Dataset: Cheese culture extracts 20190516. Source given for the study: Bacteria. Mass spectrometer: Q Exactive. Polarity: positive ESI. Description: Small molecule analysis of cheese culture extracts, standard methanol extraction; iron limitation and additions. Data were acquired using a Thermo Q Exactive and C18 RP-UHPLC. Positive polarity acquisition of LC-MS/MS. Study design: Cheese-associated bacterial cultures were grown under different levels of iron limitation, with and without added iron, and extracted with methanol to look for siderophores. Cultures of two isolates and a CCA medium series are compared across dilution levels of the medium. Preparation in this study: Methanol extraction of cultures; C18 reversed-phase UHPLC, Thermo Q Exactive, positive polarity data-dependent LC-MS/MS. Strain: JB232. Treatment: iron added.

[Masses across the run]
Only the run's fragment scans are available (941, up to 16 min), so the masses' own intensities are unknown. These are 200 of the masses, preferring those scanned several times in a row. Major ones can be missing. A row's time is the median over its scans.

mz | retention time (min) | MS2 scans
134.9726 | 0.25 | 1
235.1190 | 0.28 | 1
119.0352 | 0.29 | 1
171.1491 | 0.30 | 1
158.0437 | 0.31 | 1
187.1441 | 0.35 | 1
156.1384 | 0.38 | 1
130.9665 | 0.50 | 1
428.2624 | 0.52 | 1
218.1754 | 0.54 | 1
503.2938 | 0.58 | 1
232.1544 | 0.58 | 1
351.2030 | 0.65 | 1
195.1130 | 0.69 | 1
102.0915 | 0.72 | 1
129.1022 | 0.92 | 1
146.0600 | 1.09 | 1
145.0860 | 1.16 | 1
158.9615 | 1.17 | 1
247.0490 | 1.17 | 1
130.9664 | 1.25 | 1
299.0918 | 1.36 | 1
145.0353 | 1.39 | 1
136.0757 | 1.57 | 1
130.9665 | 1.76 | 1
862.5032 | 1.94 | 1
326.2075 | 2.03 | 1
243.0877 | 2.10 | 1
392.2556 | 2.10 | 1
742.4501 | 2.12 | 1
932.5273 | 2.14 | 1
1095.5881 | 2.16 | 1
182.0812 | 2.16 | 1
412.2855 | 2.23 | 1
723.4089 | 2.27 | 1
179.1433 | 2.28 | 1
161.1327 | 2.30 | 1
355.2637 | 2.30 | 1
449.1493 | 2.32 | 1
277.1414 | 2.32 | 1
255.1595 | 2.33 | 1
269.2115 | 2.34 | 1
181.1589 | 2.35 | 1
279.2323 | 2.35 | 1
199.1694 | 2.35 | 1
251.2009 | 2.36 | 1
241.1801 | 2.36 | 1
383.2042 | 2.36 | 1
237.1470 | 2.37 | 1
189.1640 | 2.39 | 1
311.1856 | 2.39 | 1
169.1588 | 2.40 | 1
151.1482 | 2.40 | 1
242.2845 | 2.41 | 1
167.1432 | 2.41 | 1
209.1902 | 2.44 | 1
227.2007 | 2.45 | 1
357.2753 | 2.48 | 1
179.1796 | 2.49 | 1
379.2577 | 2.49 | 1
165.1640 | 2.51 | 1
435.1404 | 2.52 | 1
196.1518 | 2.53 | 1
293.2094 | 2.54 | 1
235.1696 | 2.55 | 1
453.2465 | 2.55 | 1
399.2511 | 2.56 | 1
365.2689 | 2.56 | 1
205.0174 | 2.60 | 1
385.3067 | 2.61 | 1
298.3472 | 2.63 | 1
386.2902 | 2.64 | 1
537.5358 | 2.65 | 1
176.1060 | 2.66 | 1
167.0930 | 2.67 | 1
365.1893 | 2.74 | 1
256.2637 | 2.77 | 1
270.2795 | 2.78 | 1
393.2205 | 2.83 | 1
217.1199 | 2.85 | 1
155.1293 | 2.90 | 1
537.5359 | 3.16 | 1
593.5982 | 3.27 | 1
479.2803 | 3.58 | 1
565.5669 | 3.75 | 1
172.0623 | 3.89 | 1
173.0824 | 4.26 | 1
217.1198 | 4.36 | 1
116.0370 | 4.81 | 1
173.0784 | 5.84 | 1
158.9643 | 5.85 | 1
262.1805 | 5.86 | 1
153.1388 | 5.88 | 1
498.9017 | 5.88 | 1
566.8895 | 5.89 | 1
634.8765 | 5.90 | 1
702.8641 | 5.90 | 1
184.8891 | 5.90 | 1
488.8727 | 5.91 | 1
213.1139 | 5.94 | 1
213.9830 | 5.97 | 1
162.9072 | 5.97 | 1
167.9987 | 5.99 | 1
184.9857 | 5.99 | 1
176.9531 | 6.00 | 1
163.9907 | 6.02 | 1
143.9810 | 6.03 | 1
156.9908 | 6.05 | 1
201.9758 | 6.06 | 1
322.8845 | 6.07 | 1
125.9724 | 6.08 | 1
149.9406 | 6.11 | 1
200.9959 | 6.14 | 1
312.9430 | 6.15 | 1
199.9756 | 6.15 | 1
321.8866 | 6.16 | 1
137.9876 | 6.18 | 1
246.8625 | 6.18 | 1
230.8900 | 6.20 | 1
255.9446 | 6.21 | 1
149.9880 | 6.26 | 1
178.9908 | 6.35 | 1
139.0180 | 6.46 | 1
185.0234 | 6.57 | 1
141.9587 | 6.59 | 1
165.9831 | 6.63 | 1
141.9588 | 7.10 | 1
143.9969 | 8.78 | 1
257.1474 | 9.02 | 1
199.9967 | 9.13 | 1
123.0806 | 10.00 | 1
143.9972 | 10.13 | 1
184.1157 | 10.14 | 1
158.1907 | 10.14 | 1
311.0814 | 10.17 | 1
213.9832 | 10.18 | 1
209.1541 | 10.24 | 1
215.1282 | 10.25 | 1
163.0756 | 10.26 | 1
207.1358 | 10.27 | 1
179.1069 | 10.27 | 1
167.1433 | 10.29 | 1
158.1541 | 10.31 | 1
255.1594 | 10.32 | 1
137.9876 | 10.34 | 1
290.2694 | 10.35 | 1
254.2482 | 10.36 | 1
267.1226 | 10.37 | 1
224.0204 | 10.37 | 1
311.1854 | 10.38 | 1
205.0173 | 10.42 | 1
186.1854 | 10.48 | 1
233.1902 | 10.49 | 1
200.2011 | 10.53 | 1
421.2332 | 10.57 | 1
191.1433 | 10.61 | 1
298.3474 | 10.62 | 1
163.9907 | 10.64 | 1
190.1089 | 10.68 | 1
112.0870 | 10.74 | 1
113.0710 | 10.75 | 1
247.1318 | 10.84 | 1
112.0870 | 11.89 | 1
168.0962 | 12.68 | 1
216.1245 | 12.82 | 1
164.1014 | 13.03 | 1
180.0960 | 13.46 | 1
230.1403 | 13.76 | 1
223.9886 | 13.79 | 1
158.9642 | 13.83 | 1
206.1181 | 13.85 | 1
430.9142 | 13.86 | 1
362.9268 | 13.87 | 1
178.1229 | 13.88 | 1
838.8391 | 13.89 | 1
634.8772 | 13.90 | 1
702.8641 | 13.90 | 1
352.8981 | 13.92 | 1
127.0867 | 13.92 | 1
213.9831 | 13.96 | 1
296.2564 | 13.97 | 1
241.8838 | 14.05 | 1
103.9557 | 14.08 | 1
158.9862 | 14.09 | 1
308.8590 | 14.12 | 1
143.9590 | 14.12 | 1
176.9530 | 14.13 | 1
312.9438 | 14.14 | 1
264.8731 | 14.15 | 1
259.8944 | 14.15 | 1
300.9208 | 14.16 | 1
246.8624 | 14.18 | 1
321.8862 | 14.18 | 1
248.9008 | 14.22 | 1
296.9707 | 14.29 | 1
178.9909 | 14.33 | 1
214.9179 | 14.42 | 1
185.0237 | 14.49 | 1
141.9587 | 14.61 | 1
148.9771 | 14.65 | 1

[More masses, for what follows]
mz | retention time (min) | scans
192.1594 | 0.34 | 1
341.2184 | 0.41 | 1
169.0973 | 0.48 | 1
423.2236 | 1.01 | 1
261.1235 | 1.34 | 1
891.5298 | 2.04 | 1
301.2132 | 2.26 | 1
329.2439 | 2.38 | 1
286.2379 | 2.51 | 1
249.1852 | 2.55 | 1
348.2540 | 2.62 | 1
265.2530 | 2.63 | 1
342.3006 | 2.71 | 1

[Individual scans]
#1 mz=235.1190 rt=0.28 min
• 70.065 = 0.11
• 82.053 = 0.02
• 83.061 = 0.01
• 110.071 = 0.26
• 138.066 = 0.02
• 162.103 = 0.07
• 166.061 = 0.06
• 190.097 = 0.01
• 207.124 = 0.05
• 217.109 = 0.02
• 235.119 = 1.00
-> Cyclo(his-pro), C11H14N4O2, [M+H]+, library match (level 2). SMILES O=C1NC(Cc2cnc[nH]2)C(=O)N2CCCC12. Compound class: Carboxylic acids and derivatives.
Peak assignments: 70.065 = C4H8N+; 110.071 = C5H8N3+; 138.066 = C6H8N3O+; 162.103 = C9H12N3+; 166.061 = C7H8N3O2+; 190.097 = C10H12N3O+; 207.124 = C10H15N4O+; 217.109 = C11H13N4O+; 235.119 = C11H15N4O2+ (precursor)

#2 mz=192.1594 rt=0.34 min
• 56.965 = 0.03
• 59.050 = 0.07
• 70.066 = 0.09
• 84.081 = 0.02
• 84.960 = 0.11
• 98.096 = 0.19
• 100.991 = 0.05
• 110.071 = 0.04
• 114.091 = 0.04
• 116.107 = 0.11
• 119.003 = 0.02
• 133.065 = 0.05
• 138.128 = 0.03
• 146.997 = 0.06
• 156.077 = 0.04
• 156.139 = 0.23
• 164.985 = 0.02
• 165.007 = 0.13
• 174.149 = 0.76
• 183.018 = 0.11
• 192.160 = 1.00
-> [M+H]+ of C9H21NO3; a weak lead is Triisopropanolamine, CC(O)CN(CC(C)O)CC(C)O or something close to it. (p = 0.60).
Chance of each structure for C9H21NO3 [M+H]+: Triisopropanolamine, CC(O)CN(CC(C)O)CC(C)O, p=0.47; 1-[2-hydroxypropan-2-yl(1-hydroxypropyl)amino]propan-1-ol, CCC(O)N(C(O)CC)C(C)(C)O, p=0.04; not listed, p=0.49
Peak assignments: 59.050 = C3H7O+; 70.066 = C4H8N+; 98.096 = C6H12N+; 114.091 = C6H12NO+; 116.107 = C6H14NO+; 156.139 = C9H18NO+; 174.149 = C9H20NO2+; 192.160 = C9H22NO3+ (precursor)

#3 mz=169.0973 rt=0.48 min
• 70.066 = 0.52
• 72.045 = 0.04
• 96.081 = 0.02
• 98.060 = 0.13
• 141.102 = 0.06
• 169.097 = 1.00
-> Likely Cyclo(-Ala-Pro), CC1N=C(O)C2CCCN2C1=O (C8H12N2O2, [M+H]+). (p = 0.71). Likely class: Carboxylic acids and derivatives.
Chance of each structure for C8H12N2O2 [M+H]+: Cyclo(-Ala-Pro), CC1N=C(O)C2CCCN2C1=O, p=0.71; not listed, p=0.29
Peak assignments: 70.066 = C4H8N+ pyrrolinium (proline/pyrrolidine immonium); 72.045 = C3H6NO+; 96.081 = C6H10N+; 98.060 = C5H8NO+; 141.102 = C7H13N2O+; 169.097 = C8H13N2O2+ (precursor)

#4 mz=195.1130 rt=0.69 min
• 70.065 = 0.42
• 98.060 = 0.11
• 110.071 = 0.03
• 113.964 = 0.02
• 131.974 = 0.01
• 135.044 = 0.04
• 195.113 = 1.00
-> [M+H]+ of C10H14N2O2; a weak lead is O=C1C2CCCN2C(=O)C2CCCN12 or something close to it. (p = 0.66).
Peak assignments: 70.065 = C4H8N+; 98.060 = C5H8NO+; 135.044 = C8H7O2+; 195.113 = C10H15N2O2+ (precursor)

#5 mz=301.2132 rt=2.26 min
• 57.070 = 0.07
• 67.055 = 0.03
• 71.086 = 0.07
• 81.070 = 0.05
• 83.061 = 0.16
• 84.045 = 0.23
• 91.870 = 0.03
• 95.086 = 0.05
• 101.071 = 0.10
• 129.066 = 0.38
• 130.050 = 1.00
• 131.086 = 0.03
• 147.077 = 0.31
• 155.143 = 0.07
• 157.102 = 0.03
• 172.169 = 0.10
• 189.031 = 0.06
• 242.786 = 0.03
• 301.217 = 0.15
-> Neutral formula C15H28N2O4 ([M+H]+); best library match Gln-C10:0, SMILES CCCCCCCCCC(=O)NC(CCC(N)=O)C(=O)O.
Peak assignments: 57.070 = C4H9+ (piece *CCCC); 67.055 = C5H7+; 71.086 = C5H11+ (piece *CCCCC); 81.070 = C6H9+; 83.061 = C4H7N2+; 84.045 = C4H6NO+; 95.086 = C7H11+; 101.071 = C4H9N2O+; 129.066 = C5H9N2O2+; 130.050 = C5H8NO3+ (piece *C(CCC(N)=O)C(=O)O); 147.077 = C5H11N2O3+ (piece *NC(CCC(N)=O)C(=O)O); 155.143 = C10H19O+ (piece *C(=O)CCCCCCCCC); 172.169 = C10H22NO+ (piece *NC(=O)CCCCCCCCC)

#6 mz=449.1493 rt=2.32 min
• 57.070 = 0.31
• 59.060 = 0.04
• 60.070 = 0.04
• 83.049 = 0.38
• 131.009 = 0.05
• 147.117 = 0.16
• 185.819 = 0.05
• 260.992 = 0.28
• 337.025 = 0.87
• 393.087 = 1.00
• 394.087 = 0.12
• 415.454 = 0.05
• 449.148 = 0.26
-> [M+H]+ of C19H30O8P2; best candidate, uncertain: CC(C)(C)c1ccc(OP2(=O)OCC3(COP(=O)(O)OC3)CO2)c(C(C)(C)C)c1. (p = 0.52).
Chance of each structure for C19H30O8P2 [M+H]+: CC(C)(C)c1ccc(OP2(=O)OCC3(COP(=O)(O)OC3)CO2)c(C(C)(C)C)c1, p=0.52; not listed, p=0.48
Peak assignments: 57.070 = C4H9+; 83.049 = C5H7O+; 147.117 = C11H15+; 260.992 = C5H11O8P2+; 337.025 = C11H15O8P2+; 393.087 = C15H23O8P2+; 449.148 = C19H31O8P2+ (precursor)

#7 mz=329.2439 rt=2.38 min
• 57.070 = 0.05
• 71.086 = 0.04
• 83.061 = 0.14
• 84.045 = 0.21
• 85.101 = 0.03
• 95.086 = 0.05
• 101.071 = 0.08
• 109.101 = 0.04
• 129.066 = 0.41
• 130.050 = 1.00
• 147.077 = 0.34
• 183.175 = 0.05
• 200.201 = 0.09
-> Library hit: CCCCCCCCCCCC(=O)NC(CCC(N)=O)C(=O)O; C17H32N2O4; [M+H]+. Chain, branch and double-bond positions are not determined.
Peak assignments: 57.070 = C4H9+; 71.086 = C5H11+; 83.061 = C4H7N2+; 84.045 = C4H6NO+; 85.101 = C6H13+; 95.086 = C7H11+; 101.071 = C4H9N2O+; 109.101 = C8H13+; 129.066 = C5H9N2O2+; 130.050 = C5H8NO3+; 147.077 = C5H11N2O3+; 183.175 = C12H23O+; 200.201 = C12H26NO+

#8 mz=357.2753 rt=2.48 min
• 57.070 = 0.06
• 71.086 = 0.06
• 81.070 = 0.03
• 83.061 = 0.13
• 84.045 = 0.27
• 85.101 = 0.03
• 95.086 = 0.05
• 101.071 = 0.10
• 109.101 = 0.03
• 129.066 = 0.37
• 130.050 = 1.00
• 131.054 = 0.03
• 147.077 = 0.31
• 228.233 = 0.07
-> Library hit: Gln-C14:0; C19H36N2O4; [M+H]+; CCCCCCCCCCCCCC(=O)NC(CCC(N)=O)C(=O)O. Branching and double-bond position are not determined by this spectrum.
Peak assignments: 81.070 = C6H9+; 83.061 = C4H7N2+; 84.045 = C4H6NO+; 85.101 = C6H13+; 95.086 = C7H11+; 101.071 = C4H9N2O+; 109.101 = C8H13+; 129.066 = C5H9N2O2+; 130.050 = C5H8NO3+; 147.077 = C5H11N2O3+; 228.233 = C14H30NO+

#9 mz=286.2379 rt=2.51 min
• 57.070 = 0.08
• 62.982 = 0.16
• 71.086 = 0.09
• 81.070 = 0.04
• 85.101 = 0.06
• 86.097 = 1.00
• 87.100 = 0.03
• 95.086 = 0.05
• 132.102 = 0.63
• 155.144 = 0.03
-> [M+H]+ of C16H31NO3; a weak lead is 2-(decanoylamino)hexanoic acid, CCCCCCCCCC(=O)NC(CCCC)C(=O)O or something close to it. (p = 0.51). Likely class: Carboxylic acids and derivatives.
Peak assignments: 57.070 = C4H9+; 71.086 = C5H11+; 85.101 = C6H13+; 86.097 = C5H12N+; 95.086 = C7H11+; 132.102 = C6H14NO2+

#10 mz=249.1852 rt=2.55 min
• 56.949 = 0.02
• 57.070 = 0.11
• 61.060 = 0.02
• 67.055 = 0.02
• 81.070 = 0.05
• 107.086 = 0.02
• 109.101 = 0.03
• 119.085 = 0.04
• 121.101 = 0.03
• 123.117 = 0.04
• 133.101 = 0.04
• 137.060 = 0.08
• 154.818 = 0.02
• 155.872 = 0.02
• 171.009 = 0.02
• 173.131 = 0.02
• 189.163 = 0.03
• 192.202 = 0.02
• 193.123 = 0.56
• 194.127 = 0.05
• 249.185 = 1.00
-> Likely 3',5'-Bis(tert-butyl)-4'-hydroxyacetophenone, CC(=O)c1cc(C(C)(C)C)c(O)c(C(C)(C)C)c1 (C16H24O2, [M+H]+). (p = 0.72).
Chance of each structure for C16H24O2 [M+H]+: 3',5'-Bis(tert-butyl)-4'-hydroxyacetophenone, CC(=O)c1cc(C(C)(C)C)c(O)c(C(C)(C)C)c1, p=0.72; 1-(3,5-ditert-butyl-2-hydroxyphenyl)ethanone, CC(=O)c1cc(C(C)(C)C)cc(C(C)(C)C)c1O, p=0.03; 7-tert-butyl-2,2,8-trimethyl-3,4-dihydrochromen-6-ol, Cc1c2c(cc(O)c1C(C)(C)C)CCC(C)(C)O2, p=0.03; not listed, p=0.22
Peak assignments: 57.070 = C4H9+ (piece *C(C)(C)C); 67.055 = C5H7+; 81.070 = C6H9+; 107.086 = C8H11+; 109.101 = C8H13+; 119.085 = C9H11+; 121.101 = C9H13+; 123.117 = C9H15+; 133.101 = C10H13+; 137.060 = C8H9O2+; 189.163 = C14H21+; 193.123 = C12H17O2+ (piece *c1cc(C(C)=O)cc(C(C)(C)C)c1O); 249.185 = C16H25O2+ (precursor)

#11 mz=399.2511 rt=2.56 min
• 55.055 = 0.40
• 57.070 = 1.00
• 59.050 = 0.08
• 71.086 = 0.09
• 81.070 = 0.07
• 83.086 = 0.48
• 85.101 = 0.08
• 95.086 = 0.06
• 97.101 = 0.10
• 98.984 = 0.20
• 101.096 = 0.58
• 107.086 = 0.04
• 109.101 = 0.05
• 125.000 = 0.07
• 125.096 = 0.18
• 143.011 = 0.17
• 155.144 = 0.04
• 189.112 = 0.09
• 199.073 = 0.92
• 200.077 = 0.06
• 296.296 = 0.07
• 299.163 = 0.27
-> Tri(butoxyethyl)phosphate, CCCCOCCOP(=O)(OCCOCCCC)OCCOCCCC; C18H39O7P, [M+H]+. No standard was run. (p = 0.95). Likely class: Organic phosphoric acids and derivatives.
Chance of each structure for C18H39O7P [M+H]+: Tri(butoxyethyl)phosphate, CCCCOCCOP(=O)(OCCOCCCC)OCCOCCCC, p=0.95; not listed, p=0.05
Peak assignments: 55.055 = C4H7+; 57.070 = C4H9+ (piece *CCCC); 59.050 = C3H7O+; 71.086 = C5H11+; 81.070 = C6H9+; 83.086 = C6H11+; 85.101 = C6H13+; 95.086 = C7H11+; 97.101 = C7H13+; 98.984 = H4O4P+; 101.096 = C6H13O+ (piece *CCOCCCC); 109.101 = C8H13+; 125.000 = C2H6O4P+; 125.096 = C8H13O+; 143.011 = C2H8O5P+; 189.112 = C9H17O4+; 199.073 = C6H16O5P+; 299.163 = C12H28O6P+ (piece *OP(=O)(OCCOCCCC)OCCOCCCC)

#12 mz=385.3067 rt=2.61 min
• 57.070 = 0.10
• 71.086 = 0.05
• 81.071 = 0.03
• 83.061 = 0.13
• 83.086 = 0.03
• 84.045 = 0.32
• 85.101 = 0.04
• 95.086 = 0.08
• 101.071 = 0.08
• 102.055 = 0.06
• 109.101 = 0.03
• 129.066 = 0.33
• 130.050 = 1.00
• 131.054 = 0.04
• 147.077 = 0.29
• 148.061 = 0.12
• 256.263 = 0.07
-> Neutral formula C21H40N2O4 ([M+H]+); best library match Gln-C16:0, SMILES CCCCCCCCCCCCCCCC(=O)NC(CCC(N)=O)C(=O)O. Chain, branch and double-bond positions are not determined.
Peak assignments: 57.070 = C4H9+; 71.086 = C5H11+; 81.071 = C6H9+; 83.061 = C4H7N2+; 83.086 = C6H11+; 84.045 = C4H6NO+; 85.101 = C6H13+; 95.086 = C7H11+; 101.071 = C4H9N2O+; 102.055 = C4H8NO2+; 109.101 = C8H13+; 129.066 = C5H9N2O2+; 130.050 = C5H8NO3+; 147.077 = C5H11N2O3+

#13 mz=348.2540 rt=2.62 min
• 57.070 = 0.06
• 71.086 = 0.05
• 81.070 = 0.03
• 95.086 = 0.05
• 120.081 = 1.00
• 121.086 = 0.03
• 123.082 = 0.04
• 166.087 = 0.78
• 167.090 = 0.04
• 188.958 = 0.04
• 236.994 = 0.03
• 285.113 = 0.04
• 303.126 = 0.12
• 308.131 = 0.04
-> Level 2: N-Dodecanoylphenylalanine | C21H33NO3 | [M+H]+ | CCCCCCCCCCCC(=O)NC(Cc1ccccc1)C(=O)O Chain, branch and double-bond positions are not determined.
Peak assignments: 57.070 = C4H9+; 71.086 = C5H11+; 81.070 = C6H9+; 95.086 = C7H11+; 120.081 = C8H10N+; 166.087 = C9H12NO2+

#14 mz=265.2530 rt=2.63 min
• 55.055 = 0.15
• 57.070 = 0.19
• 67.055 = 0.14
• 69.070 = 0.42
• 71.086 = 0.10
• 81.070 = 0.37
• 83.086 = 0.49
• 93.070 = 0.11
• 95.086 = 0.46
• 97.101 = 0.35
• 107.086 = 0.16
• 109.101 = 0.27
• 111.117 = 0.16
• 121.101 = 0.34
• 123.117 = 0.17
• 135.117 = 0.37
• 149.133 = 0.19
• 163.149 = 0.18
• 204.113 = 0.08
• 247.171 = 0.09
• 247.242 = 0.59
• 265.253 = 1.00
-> C18H34O2, seen as [M+H-H2O]+: FA 18:1. (fatty acid).
Peak assignments: 55.055 = C4H7+; 57.070 = C4H9+; 67.055 = C5H7+; 69.070 = C5H9+; 71.086 = C5H11+; 81.070 = C6H9+; 83.086 = C6H11+; 93.070 = C7H9+; 95.086 = C7H11+; 97.101 = C7H13+; 107.086 = C8H11+; 109.101 = C8H13+; 111.117 = C8H15+; 121.101 = C9H13+; 123.117 = C9H15+; 135.117 = C10H15+; 149.133 = C11H17+; 163.149 = C12H19+; 247.242 = C18H31+; 265.253 = C18H33O+ (precursor)

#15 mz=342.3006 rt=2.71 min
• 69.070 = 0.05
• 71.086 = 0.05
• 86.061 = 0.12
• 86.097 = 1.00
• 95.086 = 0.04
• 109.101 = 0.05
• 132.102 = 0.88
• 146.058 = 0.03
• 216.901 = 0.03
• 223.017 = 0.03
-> [M+H]+, C20H39NO3, CCCCCCCCCCCCCC(=O)NC(CC(C)C)C(=O)O, Leu-C14:0 [level 2] The spectrum does not place double bonds or branches.
Peak assignments: 69.070 = C5H9+; 71.086 = C5H11+; 86.061 = C4H8NO+; 86.097 = C5H12N+; 95.086 = C7H11+; 109.101 = C8H13+; 132.102 = C6H14NO2+

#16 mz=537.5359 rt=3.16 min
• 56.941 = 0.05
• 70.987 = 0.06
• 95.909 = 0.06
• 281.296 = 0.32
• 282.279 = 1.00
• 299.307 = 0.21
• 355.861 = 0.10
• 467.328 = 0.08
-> [M+H]+ of C34H68N2O2; a weak lead is N-[2-(hexadecanoylamino)ethyl]hexadecanamide, CCCCCCCCCCCCCCCC(=O)NCCNC(=O)CCCCCCCCCCCCCCC or something close to it. (p = 0.51). Likely class: Fatty Acyls.
Chance of each structure for C34H68N2O2 [M+H]+: N-[2-(hexadecanoylamino)ethyl]hexadecanamide, CCCCCCCCCCCCCCCC(=O)NCCNC(=O)CCCCCCCCCCCCCCC, p=0.42; 2-hexyl-N-[2-(2-hexyldecanoylamino)ethyl]decanamide, CCCCCCCCC(CCCCCC)C(=O)NCCNC(=O)C(CCCCCC)CCCCCCCC, p=0.04; not listed, p=0.54
Peak assignments: 281.296 = C18H37N2+; 282.279 = C18H36NO+; 299.307 = C18H39N2O+

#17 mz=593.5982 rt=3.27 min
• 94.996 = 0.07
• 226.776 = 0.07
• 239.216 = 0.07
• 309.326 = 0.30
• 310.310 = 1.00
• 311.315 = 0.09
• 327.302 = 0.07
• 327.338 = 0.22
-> [M+H]+ of C38H76N2O2; a weak lead is CCCCCCCCCCCCCCCCCC(=O)NCCNC(=O)CCCCCCCCCCCCCCCCC or something close to it. (p = 0.52). Likely class: Fatty Acyls.
Chance of each structure for C38H76N2O2 [M+H]+: CCCCCCCCCCCCCCCCCC(=O)NCCNC(=O)CCCCCCCCCCCCCCCCC, p=0.44; not listed, p=0.56
Peak assignments: 310.310 = C20H40NO+; 327.338 = C20H43N2O+

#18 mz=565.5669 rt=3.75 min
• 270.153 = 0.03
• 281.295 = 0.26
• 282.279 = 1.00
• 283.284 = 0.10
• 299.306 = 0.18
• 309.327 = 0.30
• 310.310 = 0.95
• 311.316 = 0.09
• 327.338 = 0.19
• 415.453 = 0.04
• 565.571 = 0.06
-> [M+H]+ of C36H72N2O2; a weak lead is N-[2-(hexadecanoylamino)ethyl]octadecanamide, CCCCCCCCCCCCCCCCCC(=O)NCCNC(=O)CCCCCCCCCCCCCCC or something close to it. (p = 0.52). Likely class: Fatty Acyls.
Chance of each structure for C36H72N2O2 [M+H]+: N-[2-(hexadecanoylamino)ethyl]octadecanamide, CCCCCCCCCCCCCCCCCC(=O)NCCNC(=O)CCCCCCCCCCCCCCC, p=0.43; not listed, p=0.57
Peak assignments: 281.295 = C18H37N2+; 282.279 = C18H36NO+; 299.306 = C18H39N2O+; 309.327 = C20H41N2+; 310.310 = C20H40NO+; 327.338 = C20H43N2O+; 565.571 = C36H73N2O2+ (precursor)

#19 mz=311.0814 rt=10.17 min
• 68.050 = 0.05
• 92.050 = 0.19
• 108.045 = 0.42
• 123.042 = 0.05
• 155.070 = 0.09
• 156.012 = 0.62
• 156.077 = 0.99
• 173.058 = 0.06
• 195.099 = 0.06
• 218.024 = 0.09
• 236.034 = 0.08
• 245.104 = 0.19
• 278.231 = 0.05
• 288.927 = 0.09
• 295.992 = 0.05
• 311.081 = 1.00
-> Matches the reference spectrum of Sulfadimethoxine. Formula C12H14N4O4S, ion [M+H]+, structure COc1cc(NS(=O)(=O)c2ccc(N)cc2)nc(OC)n1. Class: Benzenoids > Benzene and substituted derivatives.
Peak assignments: 92.050 = C6H6N+ (piece *c1ccc(N)cc1); 108.045 = C6H6NO+; 155.070 = C8H11O3+; 156.012 = C6H6NO2S+ (piece *S(=O)(=O)c1ccc(N)cc1); 156.077 = C6H10N3O2+ (piece *Nc1cc(OC)nc(OC)n1); 218.024 = C6H8N3O4S+ (piece *S(=O)(=O)Nc1cc(OC)nc(OC)n1); 245.104 = C12H13N4O2+; 311.081 = C12H15N4O4S+ (precursor)

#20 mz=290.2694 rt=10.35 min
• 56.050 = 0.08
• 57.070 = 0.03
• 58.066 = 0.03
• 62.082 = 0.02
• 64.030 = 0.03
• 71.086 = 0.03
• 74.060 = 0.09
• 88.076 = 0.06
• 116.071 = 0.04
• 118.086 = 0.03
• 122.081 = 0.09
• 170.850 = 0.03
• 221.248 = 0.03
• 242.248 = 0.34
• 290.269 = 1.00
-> [M+H]+ of C16H35NO3; a weak lead is N,N-bis(2-hydroxyethyl)dodecan-1-amine oxide, CCCCCCCCCCCC[N+]([O-])(CCO)CCO or something close to it. (p = 0.51). Likely class: Organonitrogen compounds.
Chance of each structure for C16H35NO3 [M+H]+: N,N-bis(2-hydroxyethyl)dodecan-1-amine oxide, CCCCCCCCCCCC[N+]([O-])(CCO)CCO, p=0.35; not listed, p=0.65
Peak assignments: 56.050 = C3H6N+; 57.070 = C4H9+; 58.066 = C3H8N+; 71.086 = C5H11+; 74.060 = C3H8NO+; 88.076 = C4H10NO+; 116.071 = C5H10NO2+; 118.086 = C5H12NO2+; 122.081 = C4H12NO3+; 242.248 = C15H32NO+; 290.269 = C16H36NO3+ (precursor)

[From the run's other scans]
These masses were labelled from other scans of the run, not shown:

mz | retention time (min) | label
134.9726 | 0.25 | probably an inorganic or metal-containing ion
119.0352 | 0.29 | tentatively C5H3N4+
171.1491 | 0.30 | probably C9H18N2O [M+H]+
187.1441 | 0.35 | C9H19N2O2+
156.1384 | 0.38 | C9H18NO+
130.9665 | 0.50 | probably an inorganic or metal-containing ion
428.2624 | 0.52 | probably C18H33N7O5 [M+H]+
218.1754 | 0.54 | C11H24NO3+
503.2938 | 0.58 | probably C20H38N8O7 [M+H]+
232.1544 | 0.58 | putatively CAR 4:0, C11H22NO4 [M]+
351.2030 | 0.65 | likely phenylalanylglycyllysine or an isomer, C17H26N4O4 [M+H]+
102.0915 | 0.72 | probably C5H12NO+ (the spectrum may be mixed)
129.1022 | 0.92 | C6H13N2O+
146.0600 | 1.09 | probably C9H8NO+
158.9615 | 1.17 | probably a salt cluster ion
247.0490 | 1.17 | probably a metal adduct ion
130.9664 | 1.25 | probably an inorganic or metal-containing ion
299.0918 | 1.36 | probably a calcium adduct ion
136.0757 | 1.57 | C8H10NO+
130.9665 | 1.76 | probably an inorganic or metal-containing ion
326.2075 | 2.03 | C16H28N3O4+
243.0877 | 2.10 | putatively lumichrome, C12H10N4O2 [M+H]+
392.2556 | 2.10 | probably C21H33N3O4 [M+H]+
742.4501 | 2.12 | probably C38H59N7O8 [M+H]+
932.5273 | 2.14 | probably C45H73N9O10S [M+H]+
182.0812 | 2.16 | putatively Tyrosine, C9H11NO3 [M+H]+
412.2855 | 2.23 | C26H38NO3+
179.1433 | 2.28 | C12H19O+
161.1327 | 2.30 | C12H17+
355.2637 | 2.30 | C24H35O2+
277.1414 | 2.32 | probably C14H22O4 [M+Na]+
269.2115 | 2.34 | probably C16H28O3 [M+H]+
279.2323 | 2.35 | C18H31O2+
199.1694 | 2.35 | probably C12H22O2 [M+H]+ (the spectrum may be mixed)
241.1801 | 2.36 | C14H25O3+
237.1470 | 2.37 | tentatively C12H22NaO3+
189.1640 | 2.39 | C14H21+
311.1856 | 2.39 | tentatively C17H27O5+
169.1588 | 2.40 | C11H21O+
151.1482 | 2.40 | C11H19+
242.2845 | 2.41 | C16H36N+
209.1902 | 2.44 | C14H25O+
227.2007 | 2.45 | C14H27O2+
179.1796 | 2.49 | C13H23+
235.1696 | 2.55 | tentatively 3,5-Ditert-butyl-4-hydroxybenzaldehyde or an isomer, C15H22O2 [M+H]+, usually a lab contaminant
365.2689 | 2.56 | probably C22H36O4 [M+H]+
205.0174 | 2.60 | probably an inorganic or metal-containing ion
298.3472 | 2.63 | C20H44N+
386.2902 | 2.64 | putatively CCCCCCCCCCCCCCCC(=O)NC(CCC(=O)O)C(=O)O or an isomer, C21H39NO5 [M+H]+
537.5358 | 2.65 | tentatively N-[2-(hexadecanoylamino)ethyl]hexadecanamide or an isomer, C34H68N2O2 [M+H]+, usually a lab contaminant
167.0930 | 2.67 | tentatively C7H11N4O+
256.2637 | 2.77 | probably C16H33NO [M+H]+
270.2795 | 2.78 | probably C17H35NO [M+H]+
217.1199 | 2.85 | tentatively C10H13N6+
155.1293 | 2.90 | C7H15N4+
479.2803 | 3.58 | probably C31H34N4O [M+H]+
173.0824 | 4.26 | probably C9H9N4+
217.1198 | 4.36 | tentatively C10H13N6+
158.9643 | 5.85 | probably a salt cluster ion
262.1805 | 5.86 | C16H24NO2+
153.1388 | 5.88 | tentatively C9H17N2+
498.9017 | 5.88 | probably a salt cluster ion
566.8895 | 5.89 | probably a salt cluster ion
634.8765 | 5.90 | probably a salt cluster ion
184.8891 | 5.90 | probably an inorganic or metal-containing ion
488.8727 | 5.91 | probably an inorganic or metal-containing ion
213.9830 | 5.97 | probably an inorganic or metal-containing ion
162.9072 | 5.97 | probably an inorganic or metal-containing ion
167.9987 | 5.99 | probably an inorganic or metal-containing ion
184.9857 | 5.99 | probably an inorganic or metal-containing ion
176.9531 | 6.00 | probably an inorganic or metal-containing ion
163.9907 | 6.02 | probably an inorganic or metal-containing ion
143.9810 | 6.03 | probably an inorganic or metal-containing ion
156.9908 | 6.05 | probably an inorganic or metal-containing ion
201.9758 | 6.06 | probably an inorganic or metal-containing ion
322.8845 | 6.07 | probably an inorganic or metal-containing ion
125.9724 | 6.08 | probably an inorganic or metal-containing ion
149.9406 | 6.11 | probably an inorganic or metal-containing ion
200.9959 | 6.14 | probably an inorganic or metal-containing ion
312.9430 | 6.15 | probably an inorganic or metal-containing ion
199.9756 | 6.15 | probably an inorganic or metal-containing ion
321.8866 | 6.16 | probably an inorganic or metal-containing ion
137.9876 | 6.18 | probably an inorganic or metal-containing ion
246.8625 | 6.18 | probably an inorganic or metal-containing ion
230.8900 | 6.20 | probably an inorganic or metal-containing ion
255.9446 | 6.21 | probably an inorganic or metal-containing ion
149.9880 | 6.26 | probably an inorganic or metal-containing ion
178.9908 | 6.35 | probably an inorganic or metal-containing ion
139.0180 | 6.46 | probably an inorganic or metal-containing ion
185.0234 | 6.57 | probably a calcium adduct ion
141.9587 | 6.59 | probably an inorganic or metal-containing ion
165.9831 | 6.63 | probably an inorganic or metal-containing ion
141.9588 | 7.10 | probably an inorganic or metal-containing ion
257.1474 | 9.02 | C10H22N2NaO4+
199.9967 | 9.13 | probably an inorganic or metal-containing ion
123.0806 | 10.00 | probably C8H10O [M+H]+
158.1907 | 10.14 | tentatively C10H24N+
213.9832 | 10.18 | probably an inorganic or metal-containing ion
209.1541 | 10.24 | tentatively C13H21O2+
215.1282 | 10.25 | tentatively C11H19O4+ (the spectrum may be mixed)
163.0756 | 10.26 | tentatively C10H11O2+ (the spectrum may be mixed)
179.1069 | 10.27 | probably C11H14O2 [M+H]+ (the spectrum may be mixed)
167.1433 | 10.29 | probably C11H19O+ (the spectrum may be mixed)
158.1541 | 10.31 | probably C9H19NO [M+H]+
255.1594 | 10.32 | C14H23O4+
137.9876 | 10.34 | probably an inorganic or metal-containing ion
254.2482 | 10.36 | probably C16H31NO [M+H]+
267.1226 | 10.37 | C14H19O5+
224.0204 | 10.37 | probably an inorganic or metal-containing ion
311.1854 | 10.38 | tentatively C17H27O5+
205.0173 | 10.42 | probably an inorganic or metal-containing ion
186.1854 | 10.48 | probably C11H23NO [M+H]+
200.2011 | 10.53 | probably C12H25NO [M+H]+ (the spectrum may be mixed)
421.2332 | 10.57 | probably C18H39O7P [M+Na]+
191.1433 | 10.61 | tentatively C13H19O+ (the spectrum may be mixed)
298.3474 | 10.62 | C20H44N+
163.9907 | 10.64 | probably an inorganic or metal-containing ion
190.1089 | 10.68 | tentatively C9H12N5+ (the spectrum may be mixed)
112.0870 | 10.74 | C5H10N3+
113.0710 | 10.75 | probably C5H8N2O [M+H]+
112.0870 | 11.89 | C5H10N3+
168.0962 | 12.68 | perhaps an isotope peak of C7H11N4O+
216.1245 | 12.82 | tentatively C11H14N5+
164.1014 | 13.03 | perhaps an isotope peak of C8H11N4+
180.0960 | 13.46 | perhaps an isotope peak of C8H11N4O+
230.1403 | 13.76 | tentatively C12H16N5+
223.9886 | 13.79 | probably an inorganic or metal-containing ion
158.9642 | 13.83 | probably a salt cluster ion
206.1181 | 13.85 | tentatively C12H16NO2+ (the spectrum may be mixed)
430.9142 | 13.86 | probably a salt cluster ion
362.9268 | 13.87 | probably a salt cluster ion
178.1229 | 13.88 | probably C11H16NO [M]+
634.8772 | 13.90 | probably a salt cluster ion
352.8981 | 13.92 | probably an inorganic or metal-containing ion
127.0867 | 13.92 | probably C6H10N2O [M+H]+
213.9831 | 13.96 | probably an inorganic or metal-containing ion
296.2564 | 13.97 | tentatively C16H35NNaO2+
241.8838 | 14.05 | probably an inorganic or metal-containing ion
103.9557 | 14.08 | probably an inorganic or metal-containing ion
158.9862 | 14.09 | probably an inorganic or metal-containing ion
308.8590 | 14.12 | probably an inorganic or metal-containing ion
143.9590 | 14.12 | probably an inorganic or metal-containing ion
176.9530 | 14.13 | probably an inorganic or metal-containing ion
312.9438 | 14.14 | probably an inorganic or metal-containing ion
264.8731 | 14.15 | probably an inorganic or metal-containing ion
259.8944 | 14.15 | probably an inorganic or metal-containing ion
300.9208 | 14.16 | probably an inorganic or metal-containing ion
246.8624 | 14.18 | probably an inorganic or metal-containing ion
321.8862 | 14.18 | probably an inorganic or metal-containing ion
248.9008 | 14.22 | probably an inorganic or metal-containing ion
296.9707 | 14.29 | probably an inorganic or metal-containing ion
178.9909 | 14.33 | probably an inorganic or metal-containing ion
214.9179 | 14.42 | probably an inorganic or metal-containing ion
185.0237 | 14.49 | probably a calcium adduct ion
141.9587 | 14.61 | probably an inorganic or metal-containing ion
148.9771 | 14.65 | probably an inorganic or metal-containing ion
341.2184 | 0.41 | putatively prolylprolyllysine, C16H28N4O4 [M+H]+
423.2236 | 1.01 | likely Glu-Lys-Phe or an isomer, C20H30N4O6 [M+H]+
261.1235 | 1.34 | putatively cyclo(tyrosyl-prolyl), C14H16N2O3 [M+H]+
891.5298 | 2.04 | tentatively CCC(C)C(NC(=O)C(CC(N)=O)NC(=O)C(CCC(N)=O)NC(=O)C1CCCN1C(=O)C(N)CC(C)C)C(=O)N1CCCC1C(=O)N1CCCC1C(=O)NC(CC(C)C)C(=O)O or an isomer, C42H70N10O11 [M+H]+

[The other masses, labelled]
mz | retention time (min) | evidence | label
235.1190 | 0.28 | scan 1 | putatively Cyclo(his-pro), C11H14N4O2 [M+H]+
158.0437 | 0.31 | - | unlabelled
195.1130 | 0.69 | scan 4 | tentatively O=C1C2CCCN2C(=O)C2CCCN12 or an isomer, C10H14N2O2 [M+H]+
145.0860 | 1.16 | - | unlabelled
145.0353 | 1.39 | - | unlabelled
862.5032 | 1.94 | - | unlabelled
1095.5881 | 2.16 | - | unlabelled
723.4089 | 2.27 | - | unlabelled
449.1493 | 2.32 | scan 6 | tentatively CC(C)(C)c1ccc(OP2(=O)OCC3(COP(=O)(O)OC3)CO2)c(C(C)(C)C)c1, C19H30O8P2 [M+H]+, usually a lab contaminant
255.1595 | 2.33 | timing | probably [M+H]+ of the molecule that gives 277.1414 (C14H22O4)
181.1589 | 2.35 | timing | probably [M+H-H2O]+ of the molecule that gives 199.1694 (C12H22O2)
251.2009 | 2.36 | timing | probably [M+H-H2O]+ of the molecule that gives 269.2115 (C16H28O3)
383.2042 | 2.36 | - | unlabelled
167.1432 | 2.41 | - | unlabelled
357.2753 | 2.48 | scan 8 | putatively Gln-C14:0 or an isomer, C19H36N2O4 [M+H]+
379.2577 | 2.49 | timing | probably [M+Na]+ of the molecule that gives 357.2753 (putatively Gln-C14:0 or an isomer)
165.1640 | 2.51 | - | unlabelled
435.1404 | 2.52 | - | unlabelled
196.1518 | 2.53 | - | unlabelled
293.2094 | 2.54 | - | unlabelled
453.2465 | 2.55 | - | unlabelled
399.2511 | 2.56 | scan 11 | Tri(butoxyethyl)phosphate, C18H39O7P [M+H]+, usually a lab contaminant
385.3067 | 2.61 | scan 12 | putatively Gln-C16:0 or an isomer, C21H40N2O4 [M+H]+
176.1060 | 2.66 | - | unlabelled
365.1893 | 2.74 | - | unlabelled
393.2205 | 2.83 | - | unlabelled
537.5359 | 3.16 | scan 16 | tentatively N-[2-(hexadecanoylamino)ethyl]hexadecanamide or an isomer, C34H68N2O2 [M+H]+, usually a lab contaminant
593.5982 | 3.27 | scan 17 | tentatively CCCCCCCCCCCCCCCCCC(=O)NCCNC(=O)CCCCCCCCCCCCCCCCC or an isomer, C38H76N2O2 [M+H]+, usually a lab contaminant
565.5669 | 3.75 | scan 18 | tentatively N-[2-(hexadecanoylamino)ethyl]octadecanamide or an isomer, C36H72N2O2 [M+H]+, usually a lab contaminant
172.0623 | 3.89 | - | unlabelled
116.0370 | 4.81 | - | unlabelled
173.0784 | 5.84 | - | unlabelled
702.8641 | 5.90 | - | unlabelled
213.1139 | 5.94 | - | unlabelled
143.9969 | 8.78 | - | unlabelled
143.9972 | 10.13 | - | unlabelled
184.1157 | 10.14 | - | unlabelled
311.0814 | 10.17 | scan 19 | putatively Sulfadimethoxine, C12H14N4O4S [M+H]+, often an added standard
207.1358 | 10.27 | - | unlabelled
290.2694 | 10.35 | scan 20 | tentatively N,N-bis(2-hydroxyethyl)dodecan-1-amine oxide or an isomer, C16H35NO3 [M+H]+, usually a lab contaminant
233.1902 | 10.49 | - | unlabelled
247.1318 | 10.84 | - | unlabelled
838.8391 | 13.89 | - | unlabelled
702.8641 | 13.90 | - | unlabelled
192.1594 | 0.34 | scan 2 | tentatively Triisopropanolamine or an isomer, C9H21NO3 [M+H]+, usually a lab contaminant
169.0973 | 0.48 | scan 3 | likely Cyclo(-Ala-Pro), C8H12N2O2 [M+H]+
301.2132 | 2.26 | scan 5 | putatively Gln-C10:0, C15H28N2O4 [M+H]+
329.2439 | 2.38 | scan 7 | putatively CCCCCCCCCCCC(=O)NC(CCC(N)=O)C(=O)O or an isomer, C17H32N2O4 [M+H]+
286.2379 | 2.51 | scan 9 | tentatively 2-(decanoylamino)hexanoic acid or an isomer, C16H31NO3 [M+H]+
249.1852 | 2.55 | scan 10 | likely 3',5'-Bis(tert-butyl)-4'-hydroxyacetophenone, C16H24O2 [M+H]+, usually a lab contaminant
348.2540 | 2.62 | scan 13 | putatively N-Dodecanoylphenylalanine or an isomer, C21H33NO3 [M+H]+
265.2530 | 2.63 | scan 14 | putatively FA 18:1, C18H34O2 [M+H-H2O]+
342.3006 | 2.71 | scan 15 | putatively Leu-C14:0 or an isomer, C20H39NO3 [M+H]+

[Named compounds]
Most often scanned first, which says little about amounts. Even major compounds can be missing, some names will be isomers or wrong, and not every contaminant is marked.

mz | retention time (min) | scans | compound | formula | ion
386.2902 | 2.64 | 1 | putatively CCCCCCCCCCCCCCCC(=O)NC(CCC(=O)O)C(=O)O or an isomer | C21H39NO5 | [M+H]+
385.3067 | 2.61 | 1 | putatively Gln-C16:0 or an isomer | C21H40N2O4 | [M+H]+
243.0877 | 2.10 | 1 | putatively lumichrome | C12H10N4O2 | [M+H]+
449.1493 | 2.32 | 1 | tentatively CC(C)(C)c1ccc(OP2(=O)OCC3(COP(=O)(O)OC3)CO2)c(C(C)(C)C)c1, usually a lab contaminant | C19H30O8P2 | [M+H]+
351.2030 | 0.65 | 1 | likely phenylalanylglycyllysine or an isomer | C17H26N4O4 | [M+H]+
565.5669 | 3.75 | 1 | tentatively N-[2-(hexadecanoylamino)ethyl]octadecanamide or an isomer, usually a lab contaminant | C36H72N2O2 | [M+H]+
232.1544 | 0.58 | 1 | putatively CAR 4:0 | C11H22NO4 | [M]+
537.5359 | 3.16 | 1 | tentatively N-[2-(hexadecanoylamino)ethyl]hexadecanamide or an isomer, usually a lab contaminant | C34H68N2O2 | [M+H]+
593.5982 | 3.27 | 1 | tentatively CCCCCCCCCCCCCCCCCC(=O)NCCNC(=O)CCCCCCCCCCCCCCCCC or an isomer, usually a lab contaminant | C38H76N2O2 | [M+H]+
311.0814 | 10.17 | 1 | putatively Sulfadimethoxine, often an added standard | C12H14N4O4S | [M+H]+
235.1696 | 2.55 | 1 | tentatively 3,5-Ditert-butyl-4-hydroxybenzaldehyde or an isomer, usually a lab contaminant | C15H22O2 | [M+H]+
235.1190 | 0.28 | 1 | putatively Cyclo(his-pro) | C11H14N4O2 | [M+H]+
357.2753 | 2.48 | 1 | putatively Gln-C14:0 or an isomer | C19H36N2O4 | [M+H]+
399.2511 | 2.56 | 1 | Tri(butoxyethyl)phosphate, usually a lab contaminant | C18H39O7P | [M+H]+
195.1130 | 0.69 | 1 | tentatively O=C1C2CCCN2C(=O)C2CCCN12 or an isomer | C10H14N2O2 | [M+H]+
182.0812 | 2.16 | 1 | putatively Tyrosine | C9H11NO3 | [M+H]+
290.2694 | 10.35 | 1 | tentatively N,N-bis(2-hydroxyethyl)dodecan-1-amine oxide or an isomer, usually a lab contaminant | C16H35NO3 | [M+H]+
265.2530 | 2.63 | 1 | putatively FA 18:1 | C18H34O2 | [M+H-H2O]+
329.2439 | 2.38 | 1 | putatively CCCCCCCCCCCC(=O)NC(CCC(N)=O)C(=O)O or an isomer | C17H32N2O4 | [M+H]+
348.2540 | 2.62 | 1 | putatively N-Dodecanoylphenylalanine or an isomer | C21H33NO3 | [M+H]+
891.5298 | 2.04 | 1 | tentatively CCC(C)C(NC(=O)C(CC(N)=O)NC(=O)C(CCC(N)=O)NC(=O)C1CCCN1C(=O)C(N)CC(C)C)C(=O)N1CCCC1C(=O)N1CCCC1C(=O)NC(CC(C)C)C(=O)O or an isomer | C42H70N10O11 | [M+H]+
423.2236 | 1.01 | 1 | likely Glu-Lys-Phe or an isomer | C20H30N4O6 | [M+H]+
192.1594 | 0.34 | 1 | tentatively Triisopropanolamine or an isomer, usually a lab contaminant | C9H21NO3 | [M+H]+
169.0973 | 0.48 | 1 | likely Cyclo(-Ala-Pro) | C8H12N2O2 | [M+H]+
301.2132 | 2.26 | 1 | putatively Gln-C10:0 | C15H28N2O4 | [M+H]+
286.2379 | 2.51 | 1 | tentatively 2-(decanoylamino)hexanoic acid or an isomer | C16H31NO3 | [M+H]+
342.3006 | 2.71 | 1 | putatively Leu-C14:0 or an isomer | C20H39NO3 | [M+H]+
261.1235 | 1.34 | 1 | putatively cyclo(tyrosyl-prolyl) | C14H16N2O3 | [M+H]+
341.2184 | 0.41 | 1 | putatively prolylprolyllysine | C16H28N4O4 | [M+H]+
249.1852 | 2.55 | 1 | likely 3',5'-Bis(tert-butyl)-4'-hydroxyacetophenone, usually a lab contaminant | C16H24O2 | [M+H]+